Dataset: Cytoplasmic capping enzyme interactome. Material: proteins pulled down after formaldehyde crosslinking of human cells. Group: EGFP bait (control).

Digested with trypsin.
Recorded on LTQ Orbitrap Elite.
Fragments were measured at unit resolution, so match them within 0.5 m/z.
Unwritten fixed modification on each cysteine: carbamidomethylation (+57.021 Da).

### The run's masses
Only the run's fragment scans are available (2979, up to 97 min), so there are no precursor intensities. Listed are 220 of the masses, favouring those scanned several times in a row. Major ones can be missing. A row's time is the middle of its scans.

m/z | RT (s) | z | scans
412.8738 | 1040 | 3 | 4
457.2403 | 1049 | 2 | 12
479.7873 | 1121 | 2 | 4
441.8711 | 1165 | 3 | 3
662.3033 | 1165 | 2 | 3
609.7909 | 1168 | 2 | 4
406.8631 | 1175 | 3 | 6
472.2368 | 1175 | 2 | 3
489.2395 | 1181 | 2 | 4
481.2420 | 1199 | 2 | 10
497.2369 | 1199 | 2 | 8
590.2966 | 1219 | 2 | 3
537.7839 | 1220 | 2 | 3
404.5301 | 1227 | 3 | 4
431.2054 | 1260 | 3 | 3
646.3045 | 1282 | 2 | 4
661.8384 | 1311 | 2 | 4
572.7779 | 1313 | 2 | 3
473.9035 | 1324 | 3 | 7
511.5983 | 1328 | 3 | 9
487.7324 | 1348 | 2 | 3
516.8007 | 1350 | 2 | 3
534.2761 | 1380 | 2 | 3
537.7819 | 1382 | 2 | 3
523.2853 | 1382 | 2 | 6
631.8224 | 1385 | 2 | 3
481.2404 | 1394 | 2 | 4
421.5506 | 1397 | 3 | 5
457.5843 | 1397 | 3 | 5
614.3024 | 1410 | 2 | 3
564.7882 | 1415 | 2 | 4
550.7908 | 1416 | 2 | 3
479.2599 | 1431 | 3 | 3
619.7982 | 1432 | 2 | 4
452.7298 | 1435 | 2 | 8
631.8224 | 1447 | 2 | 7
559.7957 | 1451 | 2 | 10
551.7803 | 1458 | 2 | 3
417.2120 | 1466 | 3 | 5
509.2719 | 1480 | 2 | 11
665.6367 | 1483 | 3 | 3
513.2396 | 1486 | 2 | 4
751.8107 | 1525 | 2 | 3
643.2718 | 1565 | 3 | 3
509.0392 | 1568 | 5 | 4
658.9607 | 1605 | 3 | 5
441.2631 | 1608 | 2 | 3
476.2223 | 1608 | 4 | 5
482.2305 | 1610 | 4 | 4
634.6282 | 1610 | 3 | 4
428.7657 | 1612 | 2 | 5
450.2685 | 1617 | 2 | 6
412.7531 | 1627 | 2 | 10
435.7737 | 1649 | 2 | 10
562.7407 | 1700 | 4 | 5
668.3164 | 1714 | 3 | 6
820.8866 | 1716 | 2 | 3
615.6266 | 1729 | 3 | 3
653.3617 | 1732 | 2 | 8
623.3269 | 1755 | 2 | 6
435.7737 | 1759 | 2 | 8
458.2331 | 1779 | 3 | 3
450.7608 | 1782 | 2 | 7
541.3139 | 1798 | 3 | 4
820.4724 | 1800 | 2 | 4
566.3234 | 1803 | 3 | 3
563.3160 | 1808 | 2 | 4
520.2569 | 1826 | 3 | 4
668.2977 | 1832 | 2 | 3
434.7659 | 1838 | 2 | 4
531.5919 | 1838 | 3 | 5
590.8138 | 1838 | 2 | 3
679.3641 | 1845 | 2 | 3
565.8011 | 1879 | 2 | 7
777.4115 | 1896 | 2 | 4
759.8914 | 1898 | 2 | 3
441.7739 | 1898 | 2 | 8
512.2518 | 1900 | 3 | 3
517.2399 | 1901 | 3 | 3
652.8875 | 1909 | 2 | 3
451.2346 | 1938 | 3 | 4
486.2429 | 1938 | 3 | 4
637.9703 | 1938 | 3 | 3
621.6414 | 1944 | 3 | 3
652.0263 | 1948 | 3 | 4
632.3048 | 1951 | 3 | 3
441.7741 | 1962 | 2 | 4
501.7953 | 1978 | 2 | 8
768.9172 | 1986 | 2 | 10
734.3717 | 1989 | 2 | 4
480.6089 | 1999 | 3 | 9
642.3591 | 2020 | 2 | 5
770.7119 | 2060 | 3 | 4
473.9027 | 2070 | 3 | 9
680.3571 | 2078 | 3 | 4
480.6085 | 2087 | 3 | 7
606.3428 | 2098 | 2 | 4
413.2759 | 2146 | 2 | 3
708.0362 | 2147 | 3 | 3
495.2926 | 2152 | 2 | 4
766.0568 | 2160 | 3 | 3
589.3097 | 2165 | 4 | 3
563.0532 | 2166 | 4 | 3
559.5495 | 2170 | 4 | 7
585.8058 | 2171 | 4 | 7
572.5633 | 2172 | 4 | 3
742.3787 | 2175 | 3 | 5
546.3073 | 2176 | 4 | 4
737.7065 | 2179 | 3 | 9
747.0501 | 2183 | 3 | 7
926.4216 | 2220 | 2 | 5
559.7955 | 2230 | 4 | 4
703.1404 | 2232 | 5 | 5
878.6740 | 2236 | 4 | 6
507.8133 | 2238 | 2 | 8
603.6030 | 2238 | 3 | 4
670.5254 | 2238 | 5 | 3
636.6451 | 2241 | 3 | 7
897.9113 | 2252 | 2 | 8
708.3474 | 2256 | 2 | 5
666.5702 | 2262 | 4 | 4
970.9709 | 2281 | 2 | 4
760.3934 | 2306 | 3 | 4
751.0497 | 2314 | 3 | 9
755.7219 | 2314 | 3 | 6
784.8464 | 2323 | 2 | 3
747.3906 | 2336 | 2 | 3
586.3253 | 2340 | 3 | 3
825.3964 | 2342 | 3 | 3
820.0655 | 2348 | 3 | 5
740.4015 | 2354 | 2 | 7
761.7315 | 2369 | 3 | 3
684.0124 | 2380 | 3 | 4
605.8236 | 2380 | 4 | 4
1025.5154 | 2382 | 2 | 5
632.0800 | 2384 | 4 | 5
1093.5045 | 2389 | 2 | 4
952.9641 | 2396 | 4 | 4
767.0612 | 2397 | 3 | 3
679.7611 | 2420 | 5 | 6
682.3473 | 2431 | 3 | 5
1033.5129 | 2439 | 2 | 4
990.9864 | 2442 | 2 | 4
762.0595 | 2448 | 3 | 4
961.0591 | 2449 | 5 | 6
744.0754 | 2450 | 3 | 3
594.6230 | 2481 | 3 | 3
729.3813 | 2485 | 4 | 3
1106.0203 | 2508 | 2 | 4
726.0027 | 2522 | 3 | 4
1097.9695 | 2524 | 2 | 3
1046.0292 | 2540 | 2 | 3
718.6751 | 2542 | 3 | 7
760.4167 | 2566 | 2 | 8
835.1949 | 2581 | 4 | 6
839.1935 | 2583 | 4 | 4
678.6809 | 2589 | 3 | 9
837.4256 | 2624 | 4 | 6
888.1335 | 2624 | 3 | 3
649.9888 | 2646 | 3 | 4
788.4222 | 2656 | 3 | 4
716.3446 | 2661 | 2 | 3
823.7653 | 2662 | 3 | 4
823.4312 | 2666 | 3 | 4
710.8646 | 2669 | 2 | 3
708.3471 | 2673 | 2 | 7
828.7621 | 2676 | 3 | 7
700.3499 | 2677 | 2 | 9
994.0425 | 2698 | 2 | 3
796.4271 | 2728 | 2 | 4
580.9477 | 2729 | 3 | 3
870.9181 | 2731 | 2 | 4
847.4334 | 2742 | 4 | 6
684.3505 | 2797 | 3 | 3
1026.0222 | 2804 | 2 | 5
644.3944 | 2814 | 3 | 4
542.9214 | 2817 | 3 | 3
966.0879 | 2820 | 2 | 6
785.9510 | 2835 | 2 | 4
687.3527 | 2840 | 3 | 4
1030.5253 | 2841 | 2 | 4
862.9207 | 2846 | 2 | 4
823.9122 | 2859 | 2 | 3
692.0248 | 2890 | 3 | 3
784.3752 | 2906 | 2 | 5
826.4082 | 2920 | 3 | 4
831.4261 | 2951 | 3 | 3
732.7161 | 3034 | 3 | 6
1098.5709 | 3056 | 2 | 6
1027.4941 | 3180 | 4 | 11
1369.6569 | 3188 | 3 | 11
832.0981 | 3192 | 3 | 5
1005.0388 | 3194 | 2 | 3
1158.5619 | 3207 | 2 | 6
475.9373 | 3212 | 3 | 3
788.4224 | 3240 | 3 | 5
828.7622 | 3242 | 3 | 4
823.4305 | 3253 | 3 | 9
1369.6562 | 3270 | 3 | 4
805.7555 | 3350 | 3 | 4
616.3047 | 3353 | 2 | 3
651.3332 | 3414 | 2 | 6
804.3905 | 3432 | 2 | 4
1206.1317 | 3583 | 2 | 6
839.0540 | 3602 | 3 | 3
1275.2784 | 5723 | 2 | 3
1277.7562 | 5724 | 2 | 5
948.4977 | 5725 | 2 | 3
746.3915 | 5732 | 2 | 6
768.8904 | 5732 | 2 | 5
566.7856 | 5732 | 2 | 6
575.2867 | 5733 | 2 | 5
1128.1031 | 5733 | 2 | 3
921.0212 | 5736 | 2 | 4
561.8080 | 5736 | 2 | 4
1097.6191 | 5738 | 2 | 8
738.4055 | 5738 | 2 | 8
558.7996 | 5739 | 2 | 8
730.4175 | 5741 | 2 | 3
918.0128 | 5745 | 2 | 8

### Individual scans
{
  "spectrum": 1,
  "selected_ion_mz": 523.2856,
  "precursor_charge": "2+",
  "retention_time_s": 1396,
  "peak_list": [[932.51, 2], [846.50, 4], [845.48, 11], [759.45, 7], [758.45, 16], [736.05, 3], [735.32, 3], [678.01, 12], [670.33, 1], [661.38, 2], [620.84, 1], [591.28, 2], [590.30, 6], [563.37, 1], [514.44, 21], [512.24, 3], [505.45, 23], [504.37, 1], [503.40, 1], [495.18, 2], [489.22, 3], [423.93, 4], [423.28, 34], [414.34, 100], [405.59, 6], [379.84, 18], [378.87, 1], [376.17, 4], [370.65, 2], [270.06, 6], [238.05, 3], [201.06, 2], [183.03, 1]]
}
Labelled peaks: y3 at 376.17 | y4 at 489.22 | y5 at 590.30 | y7 at 758.45 | y7(2+) at 379.84 | y8 at 845.48 | y8(2+) at 423.28 | b2 at 201.06 | b7 at 670.33 | y8-18(2+) at 414.34 | b3-18 at 270.06 | precursor-18(2+) at 514.44 | y5 isotope at 591.28 | y7 isotope at 759.45 | y8 isotope at 846.50
Top candidate: LSSPATLNSR (confidence 0.99)
Protein: Trypsin (P00761, Sus scrofa), a common contaminant

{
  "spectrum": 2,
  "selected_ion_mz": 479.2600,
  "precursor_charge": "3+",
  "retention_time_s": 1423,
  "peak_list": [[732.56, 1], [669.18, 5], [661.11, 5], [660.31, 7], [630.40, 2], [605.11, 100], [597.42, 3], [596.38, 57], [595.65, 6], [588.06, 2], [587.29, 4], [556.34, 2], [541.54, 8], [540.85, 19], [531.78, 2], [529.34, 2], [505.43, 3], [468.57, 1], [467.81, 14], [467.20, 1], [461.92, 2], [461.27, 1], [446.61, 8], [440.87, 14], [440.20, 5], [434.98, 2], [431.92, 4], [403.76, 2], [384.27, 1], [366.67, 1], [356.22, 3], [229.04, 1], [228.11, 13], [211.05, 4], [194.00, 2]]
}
Labelled peaks: y5 at 529.34 | y6 at 630.40 | y8(2+) at 440.87 | y9(2+) at 505.43 | y10(2+) at 540.85 | y11(2+) at 605.11 | y12(3+) at 446.61 | b2 at 228.11 | b3 at 356.22 | b5 at 556.34 | b2-17 at 211.05
Top candidate: VQQAELHTGSLPR (confidence 0.99)
Protein: Acetyl-CoA carboxylase 1 (ACACA, Q13085)

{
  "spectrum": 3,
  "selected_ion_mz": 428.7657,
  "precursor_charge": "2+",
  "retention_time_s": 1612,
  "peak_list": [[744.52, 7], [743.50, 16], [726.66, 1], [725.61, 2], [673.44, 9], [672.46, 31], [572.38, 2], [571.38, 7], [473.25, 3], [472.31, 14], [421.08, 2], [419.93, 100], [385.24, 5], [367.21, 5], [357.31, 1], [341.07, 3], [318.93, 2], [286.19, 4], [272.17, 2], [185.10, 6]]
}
Labelled peaks: y2 at 272.17 | a3 at 286.19 | y4 or b5 at 472.31 | precursor-18(2+) at 419.93
Top candidate: VTIASLPR (confidence 0.70); other (confidence 0.30)
Protein: Inositol 1,4,5-triphosphate receptor associated 2 (IRAG2, Q12912), if the peptide is right

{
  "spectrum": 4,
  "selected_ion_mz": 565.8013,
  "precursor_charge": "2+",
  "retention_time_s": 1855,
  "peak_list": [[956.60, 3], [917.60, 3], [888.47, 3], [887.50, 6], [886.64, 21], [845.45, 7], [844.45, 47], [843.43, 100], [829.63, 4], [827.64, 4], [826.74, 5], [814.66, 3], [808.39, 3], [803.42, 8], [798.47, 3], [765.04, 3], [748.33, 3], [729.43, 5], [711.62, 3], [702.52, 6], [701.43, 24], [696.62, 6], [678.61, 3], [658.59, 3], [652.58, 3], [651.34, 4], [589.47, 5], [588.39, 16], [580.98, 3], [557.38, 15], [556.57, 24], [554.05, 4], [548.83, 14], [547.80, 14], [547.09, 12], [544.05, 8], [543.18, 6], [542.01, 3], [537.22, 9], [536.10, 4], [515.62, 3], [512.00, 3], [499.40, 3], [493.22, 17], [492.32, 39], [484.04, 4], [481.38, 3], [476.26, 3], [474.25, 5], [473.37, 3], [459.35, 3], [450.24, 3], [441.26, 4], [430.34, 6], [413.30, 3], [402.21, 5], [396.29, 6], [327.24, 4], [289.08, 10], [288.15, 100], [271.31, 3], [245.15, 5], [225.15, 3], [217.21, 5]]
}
Labelled peaks: y2 at 288.15 | y4 at 474.25 | y5 at 588.39 | y6 at 701.43 | y7 at 829.63 | y8 at 886.64 | y9(2+) at 492.32 | b2 at 245.15 | b4 at 430.34 | b5 at 543.18 | b8 at 843.43 | b9 at 956.60 | y2-17 at 271.31 | b4-17 at 413.30 | a2 at 217.21 | a4 at 402.21 | precursor-18(2+) at 556.57 | y5 isotope at 589.47 | y6 isotope at 702.52 | b8 isotope at 844.45 | y8 isotope at 887.50
Top candidate: FPGQLNADLR (confidence 0.99)
Protein: Tubulin beta chain (TUBB, P07437) (or a close relative)

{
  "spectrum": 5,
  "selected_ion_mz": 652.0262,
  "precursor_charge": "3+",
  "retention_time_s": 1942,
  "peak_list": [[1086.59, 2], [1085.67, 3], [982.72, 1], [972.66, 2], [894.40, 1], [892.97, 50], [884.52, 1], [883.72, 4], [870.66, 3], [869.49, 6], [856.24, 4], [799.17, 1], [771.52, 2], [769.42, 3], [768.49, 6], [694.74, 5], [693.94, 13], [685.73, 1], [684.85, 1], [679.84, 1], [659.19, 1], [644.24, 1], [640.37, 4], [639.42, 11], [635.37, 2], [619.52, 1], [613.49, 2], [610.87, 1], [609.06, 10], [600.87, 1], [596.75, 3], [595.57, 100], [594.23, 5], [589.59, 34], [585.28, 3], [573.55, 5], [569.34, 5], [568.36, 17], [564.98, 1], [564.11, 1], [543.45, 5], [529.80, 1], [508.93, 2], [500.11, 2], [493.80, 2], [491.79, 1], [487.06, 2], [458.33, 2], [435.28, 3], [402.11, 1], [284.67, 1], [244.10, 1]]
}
Labelled peaks: y5 at 568.36 | y6 at 639.42 | y7 at 768.49 | y8 at 869.49 | y8(2+) at 435.28 | y16(2+) at 892.97 | y16(3+) at 595.57 | b10 at 1085.67 | b10(2+) at 543.45 | b13(2+) at 693.94 | b16(2+) at 856.24 | y16-18(2+) at 883.72 | y5 isotope at 569.34 | y6 isotope at 640.37 | y7 isotope at 769.42 | y8 isotope at 870.66 | b10 isotope at 1086.59
Top candidate: VAPEEHPVLLTEAPLNPK (confidence 0.80); VAPDEHPILLTEAPLNPK (confidence 0.10)
The evidence is split between these peptides.
Protein: Actin, cytoplasmic 2 (ACTG1, P63261) (or a close relative), if the peptide is right

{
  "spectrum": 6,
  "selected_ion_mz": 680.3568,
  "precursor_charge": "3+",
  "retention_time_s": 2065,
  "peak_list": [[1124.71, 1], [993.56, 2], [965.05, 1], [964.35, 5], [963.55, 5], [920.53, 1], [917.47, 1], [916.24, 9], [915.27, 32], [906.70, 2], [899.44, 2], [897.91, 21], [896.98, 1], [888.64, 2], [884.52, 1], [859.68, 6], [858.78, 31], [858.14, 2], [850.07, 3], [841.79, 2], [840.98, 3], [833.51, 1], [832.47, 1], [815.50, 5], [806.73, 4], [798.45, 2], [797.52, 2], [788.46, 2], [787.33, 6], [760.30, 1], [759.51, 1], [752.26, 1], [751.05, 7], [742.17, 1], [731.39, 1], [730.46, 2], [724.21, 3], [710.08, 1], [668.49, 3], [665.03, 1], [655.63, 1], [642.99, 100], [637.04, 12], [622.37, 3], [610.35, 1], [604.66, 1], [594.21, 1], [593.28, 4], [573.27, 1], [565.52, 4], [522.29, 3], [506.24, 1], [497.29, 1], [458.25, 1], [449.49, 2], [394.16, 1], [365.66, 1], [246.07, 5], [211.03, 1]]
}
Labelled peaks: y2 at 246.07 | y5 at 593.28 | y6 at 730.46 | y7 at 787.33 | y10(2+) at 565.52 | y15(2+) at 858.78 | y17(2+) at 963.55 | y17(3+) at 642.99 | b6 at 668.49 | b13(2+) at 724.21 | b16(2+) at 897.91 | y17-18(3+) or y17-17(3+) at 637.04 | y8 or y16(2+) at 915.27 | y5 isotope at 594.21 | y6 isotope at 731.39 | y7 isotope at 788.46
Top candidate: IPLSQEEITLQGHAFEAR (confidence 0.99)
Protein: Methylcrotonoyl-CoA carboxylase subunit alpha, mitochondrial (MCCC1, Q96RQ3)

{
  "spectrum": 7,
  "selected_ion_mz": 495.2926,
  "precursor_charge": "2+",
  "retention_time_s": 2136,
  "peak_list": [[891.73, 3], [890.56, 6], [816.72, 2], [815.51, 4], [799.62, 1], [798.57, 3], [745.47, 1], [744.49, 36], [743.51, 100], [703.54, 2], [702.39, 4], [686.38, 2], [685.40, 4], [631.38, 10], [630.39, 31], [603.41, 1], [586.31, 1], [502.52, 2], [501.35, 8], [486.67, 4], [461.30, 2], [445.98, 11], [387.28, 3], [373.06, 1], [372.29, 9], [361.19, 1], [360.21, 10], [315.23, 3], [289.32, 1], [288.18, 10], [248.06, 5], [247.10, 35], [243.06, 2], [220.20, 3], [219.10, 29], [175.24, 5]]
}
Labelled peaks: y1 at 175.24 | y2 at 288.18 | y3 at 387.28 | y4 at 501.35 | y5 at 630.39 | y6 at 743.51 | y6(2+) at 372.29 | y7 at 890.56 | y7(2+) at 445.98 | b2 at 247.10 | b3 at 360.21 | b6 at 702.39 | b7 at 815.51 | b5-17 at 586.31 | b6-17 at 685.40 | b7-17 at 798.57 | a2 at 219.10 | b3 isotope at 361.19 | y4 isotope at 502.52 | y5 isotope at 631.38 | b6-17 isotope at 686.38 | b6 isotope at 703.54 | y6 isotope at 744.49 | b7-17 isotope at 799.62 | y7 isotope at 891.73
Top candidate: VFLENVIR (confidence 0.99)
Protein: Histone H4 (H4C1, P62805)

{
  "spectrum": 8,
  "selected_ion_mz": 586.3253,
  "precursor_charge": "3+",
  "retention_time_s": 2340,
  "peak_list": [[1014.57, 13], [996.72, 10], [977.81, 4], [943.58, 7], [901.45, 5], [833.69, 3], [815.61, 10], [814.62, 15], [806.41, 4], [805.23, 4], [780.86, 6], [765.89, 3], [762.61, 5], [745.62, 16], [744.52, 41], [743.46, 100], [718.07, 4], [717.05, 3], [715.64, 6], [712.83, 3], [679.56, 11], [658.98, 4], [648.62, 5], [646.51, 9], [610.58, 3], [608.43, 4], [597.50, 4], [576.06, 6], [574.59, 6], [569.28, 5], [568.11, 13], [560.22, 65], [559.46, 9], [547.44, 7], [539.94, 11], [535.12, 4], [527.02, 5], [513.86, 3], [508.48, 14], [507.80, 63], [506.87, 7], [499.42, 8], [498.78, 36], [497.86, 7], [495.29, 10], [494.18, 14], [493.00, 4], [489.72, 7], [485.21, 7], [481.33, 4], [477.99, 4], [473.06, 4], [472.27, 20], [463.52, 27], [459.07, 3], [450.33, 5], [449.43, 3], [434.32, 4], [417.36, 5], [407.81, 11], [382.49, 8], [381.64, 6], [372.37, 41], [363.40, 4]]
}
Labelled peaks: y4 at 434.32 | y6 at 646.51 | y7 at 743.46 | y7(2+) at 372.37 | y8 at 814.62 | y8(2+) at 407.81 | y10(2+) at 539.94 | b5 at 608.43 | b6 at 679.56 | b8 at 943.58 | b8(2+) at 472.27 | b9 at 1014.57 | b9(2+) at 507.80 | b8-18(2+) at 463.52 | b9-18(2+) at 498.78 | y7 isotope at 744.52 | y8 isotope at 815.61
Top candidate: IHFPLATYAPVISAEK (confidence 0.99)
Protein: Tubulin alpha-1B chain (TUBA1B, P68363) (or a close relative)

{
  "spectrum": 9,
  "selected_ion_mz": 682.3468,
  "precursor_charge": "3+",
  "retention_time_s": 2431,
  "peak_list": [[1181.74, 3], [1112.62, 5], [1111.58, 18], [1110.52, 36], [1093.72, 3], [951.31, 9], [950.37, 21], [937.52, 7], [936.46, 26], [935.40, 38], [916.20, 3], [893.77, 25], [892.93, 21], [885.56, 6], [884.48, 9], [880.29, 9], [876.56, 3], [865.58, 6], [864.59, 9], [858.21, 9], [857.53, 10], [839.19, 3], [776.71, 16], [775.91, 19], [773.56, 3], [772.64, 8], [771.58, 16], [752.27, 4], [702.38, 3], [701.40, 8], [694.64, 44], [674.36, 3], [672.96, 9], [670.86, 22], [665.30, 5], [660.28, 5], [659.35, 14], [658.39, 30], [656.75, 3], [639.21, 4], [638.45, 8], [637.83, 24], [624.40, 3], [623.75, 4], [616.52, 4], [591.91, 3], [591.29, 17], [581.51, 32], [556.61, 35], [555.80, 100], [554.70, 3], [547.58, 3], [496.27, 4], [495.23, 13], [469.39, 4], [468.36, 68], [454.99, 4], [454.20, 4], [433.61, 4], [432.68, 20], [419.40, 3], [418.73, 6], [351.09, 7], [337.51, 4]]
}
Labelled peaks: y4 at 495.23 | y5 at 658.39 | y6 at 771.58 | y7 at 884.48 | y9 at 1110.52 | y9(2+) at 555.80 | y10 at 1181.74 | y10(2+) at 591.29 | y11(2+) at 672.96 | y14(2+) at 876.56 | b5 at 701.40 | b6 at 864.59 | b6(2+) at 432.68 | b7 at 935.40 | b7(2+) at 468.36 | b9(2+) at 581.51 | b10(2+) at 637.83 | b11(2+) at 694.64 | b12(2+) at 775.91 | b13(2+) at 857.53 | b14(2+) at 892.93 | b15(2+) at 950.37 | y4 isotope at 496.27 | y5 isotope at 659.35 | b5 isotope at 702.38 | y6 isotope at 772.64 | b6 isotope at 865.58 | y7 isotope at 885.56 | b7 isotope at 936.46 | y9 isotope at 1111.58
Top candidate: RHPYFYAPELLYYANK (confidence 0.99)
Protein: Albumin (ALB, P02769, Bos taurus), a common contaminant

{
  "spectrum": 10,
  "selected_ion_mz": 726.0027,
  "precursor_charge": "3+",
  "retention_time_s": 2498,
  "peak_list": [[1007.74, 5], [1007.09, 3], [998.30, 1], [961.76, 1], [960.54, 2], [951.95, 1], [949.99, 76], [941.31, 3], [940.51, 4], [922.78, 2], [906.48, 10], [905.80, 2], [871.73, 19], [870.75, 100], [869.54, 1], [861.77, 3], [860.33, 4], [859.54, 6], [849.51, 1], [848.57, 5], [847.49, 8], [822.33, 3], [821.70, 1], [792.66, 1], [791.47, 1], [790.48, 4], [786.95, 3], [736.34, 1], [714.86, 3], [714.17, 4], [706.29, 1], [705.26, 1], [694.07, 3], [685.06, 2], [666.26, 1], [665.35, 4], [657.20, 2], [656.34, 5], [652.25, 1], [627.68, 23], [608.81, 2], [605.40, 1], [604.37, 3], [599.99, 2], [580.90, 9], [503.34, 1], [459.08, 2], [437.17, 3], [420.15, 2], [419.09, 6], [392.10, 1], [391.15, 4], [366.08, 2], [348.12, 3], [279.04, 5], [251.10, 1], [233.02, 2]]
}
Labelled peaks: y5 at 604.37 | y6 at 790.48 | y7 at 847.49 | y8 at 960.54 | y17(2+) at 870.75 | b2 at 279.04 | b4 at 437.17 | b13(2+) at 608.81 | b14(2+) at 665.35 | b15(2+) at 694.07 | b3-18 at 348.12 | b4-18 at 419.09 | b14-18(2+) at 656.34 | b4-18 isotope at 420.15 | y6 isotope at 791.47 | y7 isotope at 848.57
Top candidate: YDSAPATDGSGTALGWTVAWK + a sodium ion in place of a proton (+21.982 Da) (site open) (confidence 0.90)
Protein: Streptavidin (P22629, Streptomyces avidinii), a common contaminant

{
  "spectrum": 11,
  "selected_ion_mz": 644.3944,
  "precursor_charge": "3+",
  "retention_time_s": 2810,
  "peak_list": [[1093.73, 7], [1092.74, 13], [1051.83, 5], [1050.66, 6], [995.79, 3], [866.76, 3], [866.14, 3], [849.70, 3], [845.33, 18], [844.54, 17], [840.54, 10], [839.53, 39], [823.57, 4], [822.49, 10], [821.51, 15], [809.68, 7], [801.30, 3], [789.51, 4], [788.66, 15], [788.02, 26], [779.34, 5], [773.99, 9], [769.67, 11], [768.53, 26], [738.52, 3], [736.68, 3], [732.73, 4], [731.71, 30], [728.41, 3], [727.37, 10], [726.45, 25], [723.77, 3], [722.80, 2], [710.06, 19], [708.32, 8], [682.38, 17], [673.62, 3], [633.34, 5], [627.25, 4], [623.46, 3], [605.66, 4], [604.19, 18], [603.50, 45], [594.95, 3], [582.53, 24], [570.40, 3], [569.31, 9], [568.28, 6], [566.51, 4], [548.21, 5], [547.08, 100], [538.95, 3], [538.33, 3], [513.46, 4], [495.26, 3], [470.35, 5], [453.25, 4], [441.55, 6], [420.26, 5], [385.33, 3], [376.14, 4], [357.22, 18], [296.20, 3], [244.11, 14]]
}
Labelled peaks: y2 at 244.11 | y3 at 357.22 | y4 at 470.35 | y5 at 569.31 | y7 at 768.53 | y9 at 995.79 | y10 at 1092.74 | y10(2+) at 547.08 | y11(2+) at 603.50 | y14(2+) at 710.06 | y15(2+) at 773.99 | y16(2+) at 809.68 | y17(2+) at 866.14 | b4 at 385.33 | b5 at 513.46 | b8 at 726.45 | b9 at 839.53 | b9(2+) at 420.26 | b11 at 1050.66 | b12(2+) at 582.53 | b14(2+) at 682.38 | b15(2+) at 731.71 | b16(2+) at 788.02 | b17(2+) at 844.54 | y6-17 at 623.46 | b3-18 at 296.20 | b9-18 at 821.51 | b8 isotope at 727.37 | y7 isotope at 769.67 | b9-18 isotope at 822.49 | b9 isotope at 840.54 | b11 isotope at 1051.83 | y10 isotope at 1093.73
Top candidate: VTIAQGGVLPNIQAVLLPK (confidence 0.99)
Protein: Histone H2A type 1-A (H2AC1, Q96QV6) (or a close relative)

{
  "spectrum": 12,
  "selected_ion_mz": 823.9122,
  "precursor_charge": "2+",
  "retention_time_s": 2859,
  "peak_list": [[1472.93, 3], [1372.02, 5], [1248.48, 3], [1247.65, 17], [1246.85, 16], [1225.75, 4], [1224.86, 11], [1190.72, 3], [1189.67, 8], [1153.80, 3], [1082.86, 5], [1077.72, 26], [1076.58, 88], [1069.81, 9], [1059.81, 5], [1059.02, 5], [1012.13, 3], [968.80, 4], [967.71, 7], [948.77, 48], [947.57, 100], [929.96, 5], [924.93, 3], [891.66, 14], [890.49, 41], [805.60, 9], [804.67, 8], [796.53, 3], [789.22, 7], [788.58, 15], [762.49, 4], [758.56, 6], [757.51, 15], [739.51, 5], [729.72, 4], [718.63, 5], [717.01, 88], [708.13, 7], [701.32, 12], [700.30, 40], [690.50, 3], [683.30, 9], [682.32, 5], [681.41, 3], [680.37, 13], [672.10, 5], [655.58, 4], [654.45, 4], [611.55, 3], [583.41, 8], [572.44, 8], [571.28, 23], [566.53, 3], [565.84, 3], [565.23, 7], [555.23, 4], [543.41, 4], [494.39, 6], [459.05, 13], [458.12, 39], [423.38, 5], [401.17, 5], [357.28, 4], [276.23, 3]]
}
Labelled peaks: y2 at 276.23 | y3 at 423.38 | y4 at 494.39 | y5 at 565.23 | y6 at 680.37 | y8 at 890.49 | y9 at 947.57 | y10 at 1076.58 | y11 at 1189.67 | y12 at 1246.85 | y13(2+) at 717.01 | b3 at 401.17 | b4 at 458.12 | b5 at 571.28 | b6 at 700.30 | b6-18 at 682.32 | b6-17 at 683.30 | b7-18 at 739.51 | a5 at 543.41 | b7 or y14-18(2+) at 757.51 | b4 isotope at 459.05 | b5 isotope at 572.44 | y6 isotope at 681.41 | b6 isotope at 701.32 | y8 isotope at 891.66 | y9 isotope at 948.77 | y10 isotope at 1077.72 | y11 isotope at 1190.72
Top candidate: DVWGIEGPIDAAFTR (confidence 0.99)
Protein: Vitronectin (VTN, P04004)

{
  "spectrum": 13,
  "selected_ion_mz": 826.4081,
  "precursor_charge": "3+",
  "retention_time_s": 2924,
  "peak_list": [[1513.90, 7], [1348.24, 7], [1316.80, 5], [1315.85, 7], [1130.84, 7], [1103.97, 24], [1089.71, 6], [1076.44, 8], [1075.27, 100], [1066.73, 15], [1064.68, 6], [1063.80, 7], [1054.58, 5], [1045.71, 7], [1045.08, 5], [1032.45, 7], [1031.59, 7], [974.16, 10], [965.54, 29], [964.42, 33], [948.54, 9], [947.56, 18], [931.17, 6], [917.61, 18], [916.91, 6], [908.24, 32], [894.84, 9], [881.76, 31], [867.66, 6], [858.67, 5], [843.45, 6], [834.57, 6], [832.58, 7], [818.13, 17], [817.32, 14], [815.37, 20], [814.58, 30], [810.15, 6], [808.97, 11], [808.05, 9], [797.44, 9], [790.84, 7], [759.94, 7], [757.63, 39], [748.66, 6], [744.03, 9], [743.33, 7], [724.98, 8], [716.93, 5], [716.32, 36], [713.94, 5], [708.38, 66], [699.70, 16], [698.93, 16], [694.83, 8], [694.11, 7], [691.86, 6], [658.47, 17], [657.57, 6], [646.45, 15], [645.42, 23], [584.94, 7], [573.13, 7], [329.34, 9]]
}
Labelled peaks: y3 at 329.34 | y6 at 645.42 | y7 at 716.32 | y8 at 817.32 | y9 at 964.42 | y22(3+) at 797.44 | b12(2+) at 658.47 | b14 at 1513.90 | b14(2+) at 757.63 | b16(2+) at 881.76 | b17(2+) at 916.91 | b18(2+) at 974.16 | b19(2+) at 1031.59 | b20(2+) at 1075.27 | b21(2+) at 1103.97 | y19-18(2+) at 1045.08 | b11-18(2+) at 584.94 | b13-18(2+) at 698.93 | b17-18(2+) at 908.24
Top candidate: SLGISPFHEFAEVVFTANDSGPR (confidence 0.99)
Protein: Transthyretin (TTR, O46375, Bos taurus), a common contaminant

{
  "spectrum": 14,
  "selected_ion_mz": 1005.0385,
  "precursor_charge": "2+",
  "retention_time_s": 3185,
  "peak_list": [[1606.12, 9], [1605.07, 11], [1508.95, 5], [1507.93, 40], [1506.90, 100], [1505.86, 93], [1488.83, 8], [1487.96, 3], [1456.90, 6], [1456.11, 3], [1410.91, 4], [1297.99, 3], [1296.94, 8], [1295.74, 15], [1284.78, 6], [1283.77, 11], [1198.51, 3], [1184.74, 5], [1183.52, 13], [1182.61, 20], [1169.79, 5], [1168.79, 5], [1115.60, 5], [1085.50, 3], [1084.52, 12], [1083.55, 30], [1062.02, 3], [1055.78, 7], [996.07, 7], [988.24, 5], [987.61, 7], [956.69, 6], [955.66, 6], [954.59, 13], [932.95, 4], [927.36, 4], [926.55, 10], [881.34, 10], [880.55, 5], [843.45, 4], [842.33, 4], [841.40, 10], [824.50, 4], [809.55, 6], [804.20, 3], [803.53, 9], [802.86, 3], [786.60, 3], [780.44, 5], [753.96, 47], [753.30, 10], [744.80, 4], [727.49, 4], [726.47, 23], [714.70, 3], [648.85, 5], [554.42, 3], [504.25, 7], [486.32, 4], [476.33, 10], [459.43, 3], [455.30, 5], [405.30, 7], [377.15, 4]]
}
Labelled peaks: y4 at 455.30 | y5 at 554.42 | y7 at 726.47 | y8 at 841.40 | y9 at 954.59 | y10 at 1083.55 | y11 at 1182.61 | y12 at 1295.74 | y14 at 1505.86 | y14(2+) at 753.30 | y15 at 1605.07 | y17(2+) at 881.34 | b4 at 405.30 | b5 at 504.25 | b9 at 926.55 | b10 at 1055.78 | b11 at 1168.79 | b12 at 1283.77 | y8-17 at 824.50 | y14-18 at 1487.96 | y14-17 at 1488.83 | b5-18 at 486.32 | b8-18 at 809.55 | a5 at 476.33 | precursor-18(2+) at 996.07 | y7 isotope at 727.49 | y8 isotope at 842.33 | b9 isotope at 927.36 | y9 isotope at 955.66 | y10 isotope at 1084.52 | y11 isotope at 1183.52 | b12 isotope at 1284.78 | y12 isotope at 1296.94 | y14 isotope at 1506.90 | y15 isotope at 1606.12
Top candidate: FTGVVPILVELDGDVNGHK (confidence 0.99)
Protein: Green fluorescent protein (GFP, P42212, Aequorea victoria)

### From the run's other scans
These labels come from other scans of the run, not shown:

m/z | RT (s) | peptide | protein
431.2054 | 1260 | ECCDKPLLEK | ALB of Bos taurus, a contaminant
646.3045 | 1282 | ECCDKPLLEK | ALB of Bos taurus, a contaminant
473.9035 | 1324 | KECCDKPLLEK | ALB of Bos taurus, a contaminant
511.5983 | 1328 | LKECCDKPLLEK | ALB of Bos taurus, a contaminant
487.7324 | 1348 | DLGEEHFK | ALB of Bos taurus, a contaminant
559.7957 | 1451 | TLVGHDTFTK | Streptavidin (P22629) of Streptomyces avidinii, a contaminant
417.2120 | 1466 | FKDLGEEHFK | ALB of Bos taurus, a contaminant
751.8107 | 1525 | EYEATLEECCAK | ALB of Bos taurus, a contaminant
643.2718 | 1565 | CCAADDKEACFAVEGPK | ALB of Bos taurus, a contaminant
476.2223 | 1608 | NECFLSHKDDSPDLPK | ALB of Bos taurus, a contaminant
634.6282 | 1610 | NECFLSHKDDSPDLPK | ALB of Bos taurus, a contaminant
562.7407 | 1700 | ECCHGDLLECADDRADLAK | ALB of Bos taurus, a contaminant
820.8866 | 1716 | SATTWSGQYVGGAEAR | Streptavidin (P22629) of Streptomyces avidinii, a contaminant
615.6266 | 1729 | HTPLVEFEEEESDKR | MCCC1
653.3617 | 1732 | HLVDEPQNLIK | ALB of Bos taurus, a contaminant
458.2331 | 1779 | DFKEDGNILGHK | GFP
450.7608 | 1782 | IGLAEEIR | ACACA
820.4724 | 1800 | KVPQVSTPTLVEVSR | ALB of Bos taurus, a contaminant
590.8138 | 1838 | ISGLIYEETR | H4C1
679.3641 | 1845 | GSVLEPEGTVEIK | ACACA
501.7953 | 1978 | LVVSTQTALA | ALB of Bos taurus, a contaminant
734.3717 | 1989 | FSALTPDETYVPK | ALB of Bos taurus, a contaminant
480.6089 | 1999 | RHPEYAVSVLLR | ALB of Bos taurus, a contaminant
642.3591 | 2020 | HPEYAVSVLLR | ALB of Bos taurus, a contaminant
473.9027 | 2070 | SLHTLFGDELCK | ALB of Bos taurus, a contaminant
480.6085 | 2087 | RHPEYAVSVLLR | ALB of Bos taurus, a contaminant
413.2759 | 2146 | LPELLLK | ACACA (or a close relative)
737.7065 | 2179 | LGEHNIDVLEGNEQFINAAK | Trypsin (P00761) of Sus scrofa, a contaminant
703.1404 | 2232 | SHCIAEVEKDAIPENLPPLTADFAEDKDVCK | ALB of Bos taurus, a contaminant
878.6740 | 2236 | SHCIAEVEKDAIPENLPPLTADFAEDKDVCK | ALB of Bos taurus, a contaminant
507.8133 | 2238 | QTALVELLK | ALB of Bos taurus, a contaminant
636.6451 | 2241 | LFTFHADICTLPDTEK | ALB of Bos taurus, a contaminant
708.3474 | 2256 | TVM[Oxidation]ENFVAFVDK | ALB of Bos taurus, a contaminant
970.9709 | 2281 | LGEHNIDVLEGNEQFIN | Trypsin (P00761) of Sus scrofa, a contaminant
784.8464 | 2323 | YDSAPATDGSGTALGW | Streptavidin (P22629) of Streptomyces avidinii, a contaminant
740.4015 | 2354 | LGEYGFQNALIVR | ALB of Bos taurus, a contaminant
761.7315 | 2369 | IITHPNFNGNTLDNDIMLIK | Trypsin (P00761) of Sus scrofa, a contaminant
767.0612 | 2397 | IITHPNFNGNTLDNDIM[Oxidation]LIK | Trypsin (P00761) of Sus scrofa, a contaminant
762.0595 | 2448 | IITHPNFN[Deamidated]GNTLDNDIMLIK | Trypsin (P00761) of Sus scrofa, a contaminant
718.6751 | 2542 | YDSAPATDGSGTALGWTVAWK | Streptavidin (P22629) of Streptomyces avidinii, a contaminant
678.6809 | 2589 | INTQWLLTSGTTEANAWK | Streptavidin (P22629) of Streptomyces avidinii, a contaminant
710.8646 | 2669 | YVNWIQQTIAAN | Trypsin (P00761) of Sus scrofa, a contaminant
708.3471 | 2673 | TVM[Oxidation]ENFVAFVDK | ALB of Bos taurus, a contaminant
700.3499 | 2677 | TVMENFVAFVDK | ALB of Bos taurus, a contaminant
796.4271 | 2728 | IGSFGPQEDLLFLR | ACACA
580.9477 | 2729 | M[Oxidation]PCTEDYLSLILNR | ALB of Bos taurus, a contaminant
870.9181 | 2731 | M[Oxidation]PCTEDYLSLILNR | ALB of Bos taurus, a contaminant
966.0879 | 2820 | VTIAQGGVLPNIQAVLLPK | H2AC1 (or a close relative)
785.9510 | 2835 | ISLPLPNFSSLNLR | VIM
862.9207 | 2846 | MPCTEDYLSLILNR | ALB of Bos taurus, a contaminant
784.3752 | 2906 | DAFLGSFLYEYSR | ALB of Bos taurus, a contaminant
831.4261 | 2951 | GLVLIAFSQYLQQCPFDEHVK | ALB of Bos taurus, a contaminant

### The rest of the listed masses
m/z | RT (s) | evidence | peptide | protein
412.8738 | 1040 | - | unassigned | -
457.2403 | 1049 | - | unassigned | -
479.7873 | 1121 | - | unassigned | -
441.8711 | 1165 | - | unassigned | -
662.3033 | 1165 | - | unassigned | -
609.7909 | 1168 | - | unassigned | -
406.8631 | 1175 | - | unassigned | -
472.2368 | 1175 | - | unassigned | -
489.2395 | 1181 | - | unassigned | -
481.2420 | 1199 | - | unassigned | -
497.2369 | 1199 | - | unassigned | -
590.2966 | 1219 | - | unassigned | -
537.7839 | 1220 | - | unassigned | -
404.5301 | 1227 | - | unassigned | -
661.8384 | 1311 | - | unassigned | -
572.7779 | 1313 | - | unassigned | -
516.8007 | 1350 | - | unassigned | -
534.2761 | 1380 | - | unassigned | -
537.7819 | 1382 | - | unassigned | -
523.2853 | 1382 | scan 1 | LSSPATLNSR | Trypsin (P00761) of Sus scrofa, a contaminant
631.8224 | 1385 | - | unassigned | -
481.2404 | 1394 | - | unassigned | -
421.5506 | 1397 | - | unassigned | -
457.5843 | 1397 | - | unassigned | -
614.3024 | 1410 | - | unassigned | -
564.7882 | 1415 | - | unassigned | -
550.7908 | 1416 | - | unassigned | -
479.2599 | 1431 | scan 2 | VQQAELHTGSLPR | ACACA
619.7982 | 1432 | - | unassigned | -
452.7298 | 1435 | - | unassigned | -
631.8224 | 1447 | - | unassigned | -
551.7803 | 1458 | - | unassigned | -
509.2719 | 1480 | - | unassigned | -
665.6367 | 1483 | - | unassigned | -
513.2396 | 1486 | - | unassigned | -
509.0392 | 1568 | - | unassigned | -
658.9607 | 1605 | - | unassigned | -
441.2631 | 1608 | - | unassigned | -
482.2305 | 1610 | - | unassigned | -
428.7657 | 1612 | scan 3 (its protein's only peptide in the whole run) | VTIASLPR (uncertain) | IRAG2, if the peptide is right (rests on one peptide)
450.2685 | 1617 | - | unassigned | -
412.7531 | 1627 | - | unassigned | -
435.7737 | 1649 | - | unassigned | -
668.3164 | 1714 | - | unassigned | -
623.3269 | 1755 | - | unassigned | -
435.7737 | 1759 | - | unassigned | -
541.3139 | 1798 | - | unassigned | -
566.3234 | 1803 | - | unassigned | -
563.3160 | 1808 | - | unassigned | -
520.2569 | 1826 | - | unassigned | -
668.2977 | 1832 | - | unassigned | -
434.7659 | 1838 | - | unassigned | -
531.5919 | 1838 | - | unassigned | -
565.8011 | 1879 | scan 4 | FPGQLNADLR | TUBB (or a close relative)
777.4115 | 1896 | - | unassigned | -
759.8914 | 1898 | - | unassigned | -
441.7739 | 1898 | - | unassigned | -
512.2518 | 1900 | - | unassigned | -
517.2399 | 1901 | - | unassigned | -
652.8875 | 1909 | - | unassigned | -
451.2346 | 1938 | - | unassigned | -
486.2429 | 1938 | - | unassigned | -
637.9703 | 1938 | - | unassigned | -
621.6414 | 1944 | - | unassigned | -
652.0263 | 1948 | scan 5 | VAPEEHPVLLTEAPLNPK (uncertain) | ACTG1 (or a close relative), if the peptide is right
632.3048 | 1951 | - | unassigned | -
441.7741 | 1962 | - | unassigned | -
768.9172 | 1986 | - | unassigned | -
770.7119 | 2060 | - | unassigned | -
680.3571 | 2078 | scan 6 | IPLSQEEITLQGHAFEAR | MCCC1
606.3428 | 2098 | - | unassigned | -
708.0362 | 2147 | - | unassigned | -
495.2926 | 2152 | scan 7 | VFLENVIR | H4C1
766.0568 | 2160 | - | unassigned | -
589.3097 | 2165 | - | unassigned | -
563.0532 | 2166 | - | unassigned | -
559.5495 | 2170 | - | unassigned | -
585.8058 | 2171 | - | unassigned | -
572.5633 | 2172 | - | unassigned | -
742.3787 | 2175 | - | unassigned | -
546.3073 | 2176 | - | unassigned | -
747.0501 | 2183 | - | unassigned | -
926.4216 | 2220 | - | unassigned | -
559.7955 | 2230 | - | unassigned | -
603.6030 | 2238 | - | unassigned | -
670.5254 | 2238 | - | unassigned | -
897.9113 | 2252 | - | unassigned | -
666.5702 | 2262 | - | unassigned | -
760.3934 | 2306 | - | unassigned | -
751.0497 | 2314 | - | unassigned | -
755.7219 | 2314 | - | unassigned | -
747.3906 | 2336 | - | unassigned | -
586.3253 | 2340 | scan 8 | IHFPLATYAPVISAEK | TUBA1B (or a close relative)
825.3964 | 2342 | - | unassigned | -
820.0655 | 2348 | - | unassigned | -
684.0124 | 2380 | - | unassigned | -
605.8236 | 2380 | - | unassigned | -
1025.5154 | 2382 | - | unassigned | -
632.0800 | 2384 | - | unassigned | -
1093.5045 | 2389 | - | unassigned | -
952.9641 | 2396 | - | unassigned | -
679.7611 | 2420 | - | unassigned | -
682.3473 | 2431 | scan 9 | RHPYFYAPELLYYANK | ALB of Bos taurus, a contaminant
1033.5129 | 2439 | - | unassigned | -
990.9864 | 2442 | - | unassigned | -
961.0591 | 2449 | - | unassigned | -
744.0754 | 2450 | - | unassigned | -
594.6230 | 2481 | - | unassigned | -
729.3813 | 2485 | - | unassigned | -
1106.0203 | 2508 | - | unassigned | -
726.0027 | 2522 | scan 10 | YDSAPATDGSGTALGWTVAWK + a sodium ion in place of a proton (+21.982 Da) (site open) | Streptavidin (P22629) of Streptomyces avidinii, a contaminant
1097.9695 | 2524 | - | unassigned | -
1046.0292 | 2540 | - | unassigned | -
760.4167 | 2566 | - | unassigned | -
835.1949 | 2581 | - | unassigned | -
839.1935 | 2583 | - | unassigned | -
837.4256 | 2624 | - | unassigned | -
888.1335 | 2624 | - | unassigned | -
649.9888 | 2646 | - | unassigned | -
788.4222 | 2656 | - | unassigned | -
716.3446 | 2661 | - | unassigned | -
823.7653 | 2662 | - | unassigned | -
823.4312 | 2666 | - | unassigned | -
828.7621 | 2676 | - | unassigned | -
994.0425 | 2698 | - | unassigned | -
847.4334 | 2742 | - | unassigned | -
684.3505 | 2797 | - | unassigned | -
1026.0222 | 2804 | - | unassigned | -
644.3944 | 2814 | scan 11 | VTIAQGGVLPNIQAVLLPK | H2AC1 (or a close relative)
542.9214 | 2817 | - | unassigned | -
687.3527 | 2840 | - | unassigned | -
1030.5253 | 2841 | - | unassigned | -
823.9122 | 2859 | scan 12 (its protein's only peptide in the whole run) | DVWGIEGPIDAAFTR | VTN (rests on one peptide)
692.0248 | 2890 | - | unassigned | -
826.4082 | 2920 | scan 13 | SLGISPFHEFAEVVFTANDSGPR | TTR of Bos taurus, a contaminant
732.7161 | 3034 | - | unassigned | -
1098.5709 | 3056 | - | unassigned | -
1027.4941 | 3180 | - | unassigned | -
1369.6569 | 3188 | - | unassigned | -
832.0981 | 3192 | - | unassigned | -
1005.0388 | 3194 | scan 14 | FTGVVPILVELDGDVNGHK | GFP
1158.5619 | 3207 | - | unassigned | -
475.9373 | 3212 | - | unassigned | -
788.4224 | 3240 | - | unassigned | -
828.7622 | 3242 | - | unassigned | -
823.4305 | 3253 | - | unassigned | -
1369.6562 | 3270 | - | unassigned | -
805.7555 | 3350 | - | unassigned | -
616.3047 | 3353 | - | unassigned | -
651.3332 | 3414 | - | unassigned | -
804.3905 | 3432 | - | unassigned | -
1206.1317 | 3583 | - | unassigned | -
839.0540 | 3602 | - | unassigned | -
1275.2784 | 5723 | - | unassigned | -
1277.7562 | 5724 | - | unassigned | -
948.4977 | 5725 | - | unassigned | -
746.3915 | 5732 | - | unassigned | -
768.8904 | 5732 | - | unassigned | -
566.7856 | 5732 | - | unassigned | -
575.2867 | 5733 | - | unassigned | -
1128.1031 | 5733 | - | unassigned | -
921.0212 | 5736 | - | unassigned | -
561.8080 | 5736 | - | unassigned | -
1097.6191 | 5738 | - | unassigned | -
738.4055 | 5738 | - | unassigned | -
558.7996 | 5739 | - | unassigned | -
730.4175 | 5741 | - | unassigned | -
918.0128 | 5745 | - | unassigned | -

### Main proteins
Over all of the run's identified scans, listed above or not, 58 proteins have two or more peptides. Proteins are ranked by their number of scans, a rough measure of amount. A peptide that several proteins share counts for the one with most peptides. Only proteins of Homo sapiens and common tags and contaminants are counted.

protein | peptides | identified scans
Albumin (ALB, P02769, Bos taurus), a common contaminant | 50 | 276
Streptavidin (P22629, Streptomyces avidinii), a common contaminant | 11 | 195
Acetyl-CoA carboxylase 1 (ACACA, Q13085) | 62 | 103
Trypsin (P00761, Sus scrofa), a common contaminant | 11 | 100
Heat shock cognate 71 kDa protein (HSPA8, P11142) | 18 | 28
Methylcrotonoyl-CoA carboxylase subunit alpha, mitochondrial (MCCC1, Q96RQ3) | 16 | 25
Tubulin beta chain (TUBB, P07437) | 12 | 21
Tubulin alpha-1B chain (TUBA1B, P68363) (or a close relative) | 10 | 19
Histone H2A type 1-A (H2AC1, Q96QV6) (or a close relative) | 4 | 18
Vimentin (VIM, P08670) | 12 | 17
Heat shock protein HSP 90-beta (HSP90AB1, P08238) | 10 | 14
Green fluorescent protein (GFP, P42212, Aequorea victoria) | 9 | 14
Histone H4 (H4C1, P62805) | 5 | 13
Transthyretin (TTR, O46375, Bos taurus), a common contaminant | 5 | 12
Actin, cytoplasmic 2 (ACTG1, P63261) (or a close relative) | 9 | 11
Filamin-A (FLNA, P21333) | 9 | 10
Annexin A2 (ANXA2, P07355) | 9 | 10
Pyruvate carboxylase, mitochondrial (PC, P11498) | 8 | 9
60 kDa heat shock protein, mitochondrial (HSPD1, P10809) | 8 | 8
Elongation factor 1-alpha 1 (EEF1A1, P68104) (or a close relative) | 5 | 8
Histone H1.2 (H1-2, P16403) | 5 | 7
Glyceraldehyde-3-phosphate dehydrogenase (GAPDH, P04406) | 4 | 7
Propionyl-CoA carboxylase alpha chain, mitochondrial (PCCA, P05165) | 6 | 6
Keratin, type I cytoskeletal 14 (KRT14, P02533), a common contaminant | 5 | 6
Keratin, type I cytoskeletal 10 (KRT10, P13645), a common contaminant | 5 | 6
Keratin, type I cytoskeletal 9 (KRT9, P35527), a common contaminant | 4 | 5
Histone H2B type 1-D (H2BC5, P58876) (or a close relative) | 3 | 5
Keratin, type II cytoskeletal 1 (KRT1, P04264), a common contaminant | 3 | 5
Filamin-C (FLNC, Q14315) | 4 | 4
Heterogeneous nuclear ribonucleoprotein K (HNRNPK, P61978) | 4 | 4
Propionyl-CoA carboxylase beta chain, mitochondrial (PCCB, P05166) | 4 | 4
Heat shock 70 kDa protein 1A (HSPA1A, P0DMV8) | 4 | 4
Nucleolin (NCL, P19338) | 4 | 4
Heterogeneous nuclear ribonucleoprotein A1 (HNRNPA1, P09651) (or a close relative) | 4 | 4
Heat shock protein beta-1 (HSPB1, P04792) | 4 | 4
T-complex protein 1 subunit delta (CCT4, P50991) | 4 | 4
Hemoglobin fetal subunit beta (P02081, Bos taurus), a common contaminant | 4 | 4
Elongation factor 1-delta (EEF1D, P29692) | 3 | 3
Keratin, type II cytoskeletal 5 (KRT5, P13647), a common contaminant | 3 | 3
Elongation factor 2 (EEF2, P13639) | 3 | 3
T-complex protein 1 subunit theta (CCT8, P50990) | 3 | 3
Clathrin heavy chain 1 (CLTC, Q00610) | 3 | 3
Ubiquitin-ribosomal protein eL40 fusion protein (UBA52, P62987) (or a close relative) | 2 | 3
Large ribosomal subunit protein uL10 (RPLP0, P05388) | 2 | 3
Small ribosomal subunit protein uS11 (RPS14, P62263) | 2 | 3
Large ribosomal subunit protein P2 (RPLP2, P05387) | 2 | 2
T-complex protein 1 subunit zeta (CCT6A, P40227) | 2 | 2
Heterogeneous nuclear ribonucleoprotein D0 (HNRNPD, Q14103) | 2 | 2
T-complex protein 1 subunit beta (CCT2, P78371) | 2 | 2
Peptidyl-prolyl cis-trans isomerase A (PPIA, P62937) | 2 | 2
Peroxiredoxin-1 (PRDX1, Q06830) | 2 | 2
Fatty acid synthase (FASN, P49327) | 2 | 2
Keratin, type I cytoskeletal 18 (KRT18, P05783) | 2 | 2
Methylcrotonoyl-CoA carboxylase beta chain, mitochondrial (MCCC2, Q9HCC0) | 2 | 2
Large ribosomal subunit protein eL31 (RPL31, P62899) | 2 | 2
Keratin, type II cytoskeletal 2 epidermal (KRT2, P35908), a common contaminant | 2 | 2
Small ribosomal subunit protein uS3 (RPS3, P23396) | 2 | 2
Alpha-2-HS-glycoprotein (AHSG, P12763, Bos taurus), a common contaminant | 2 | 2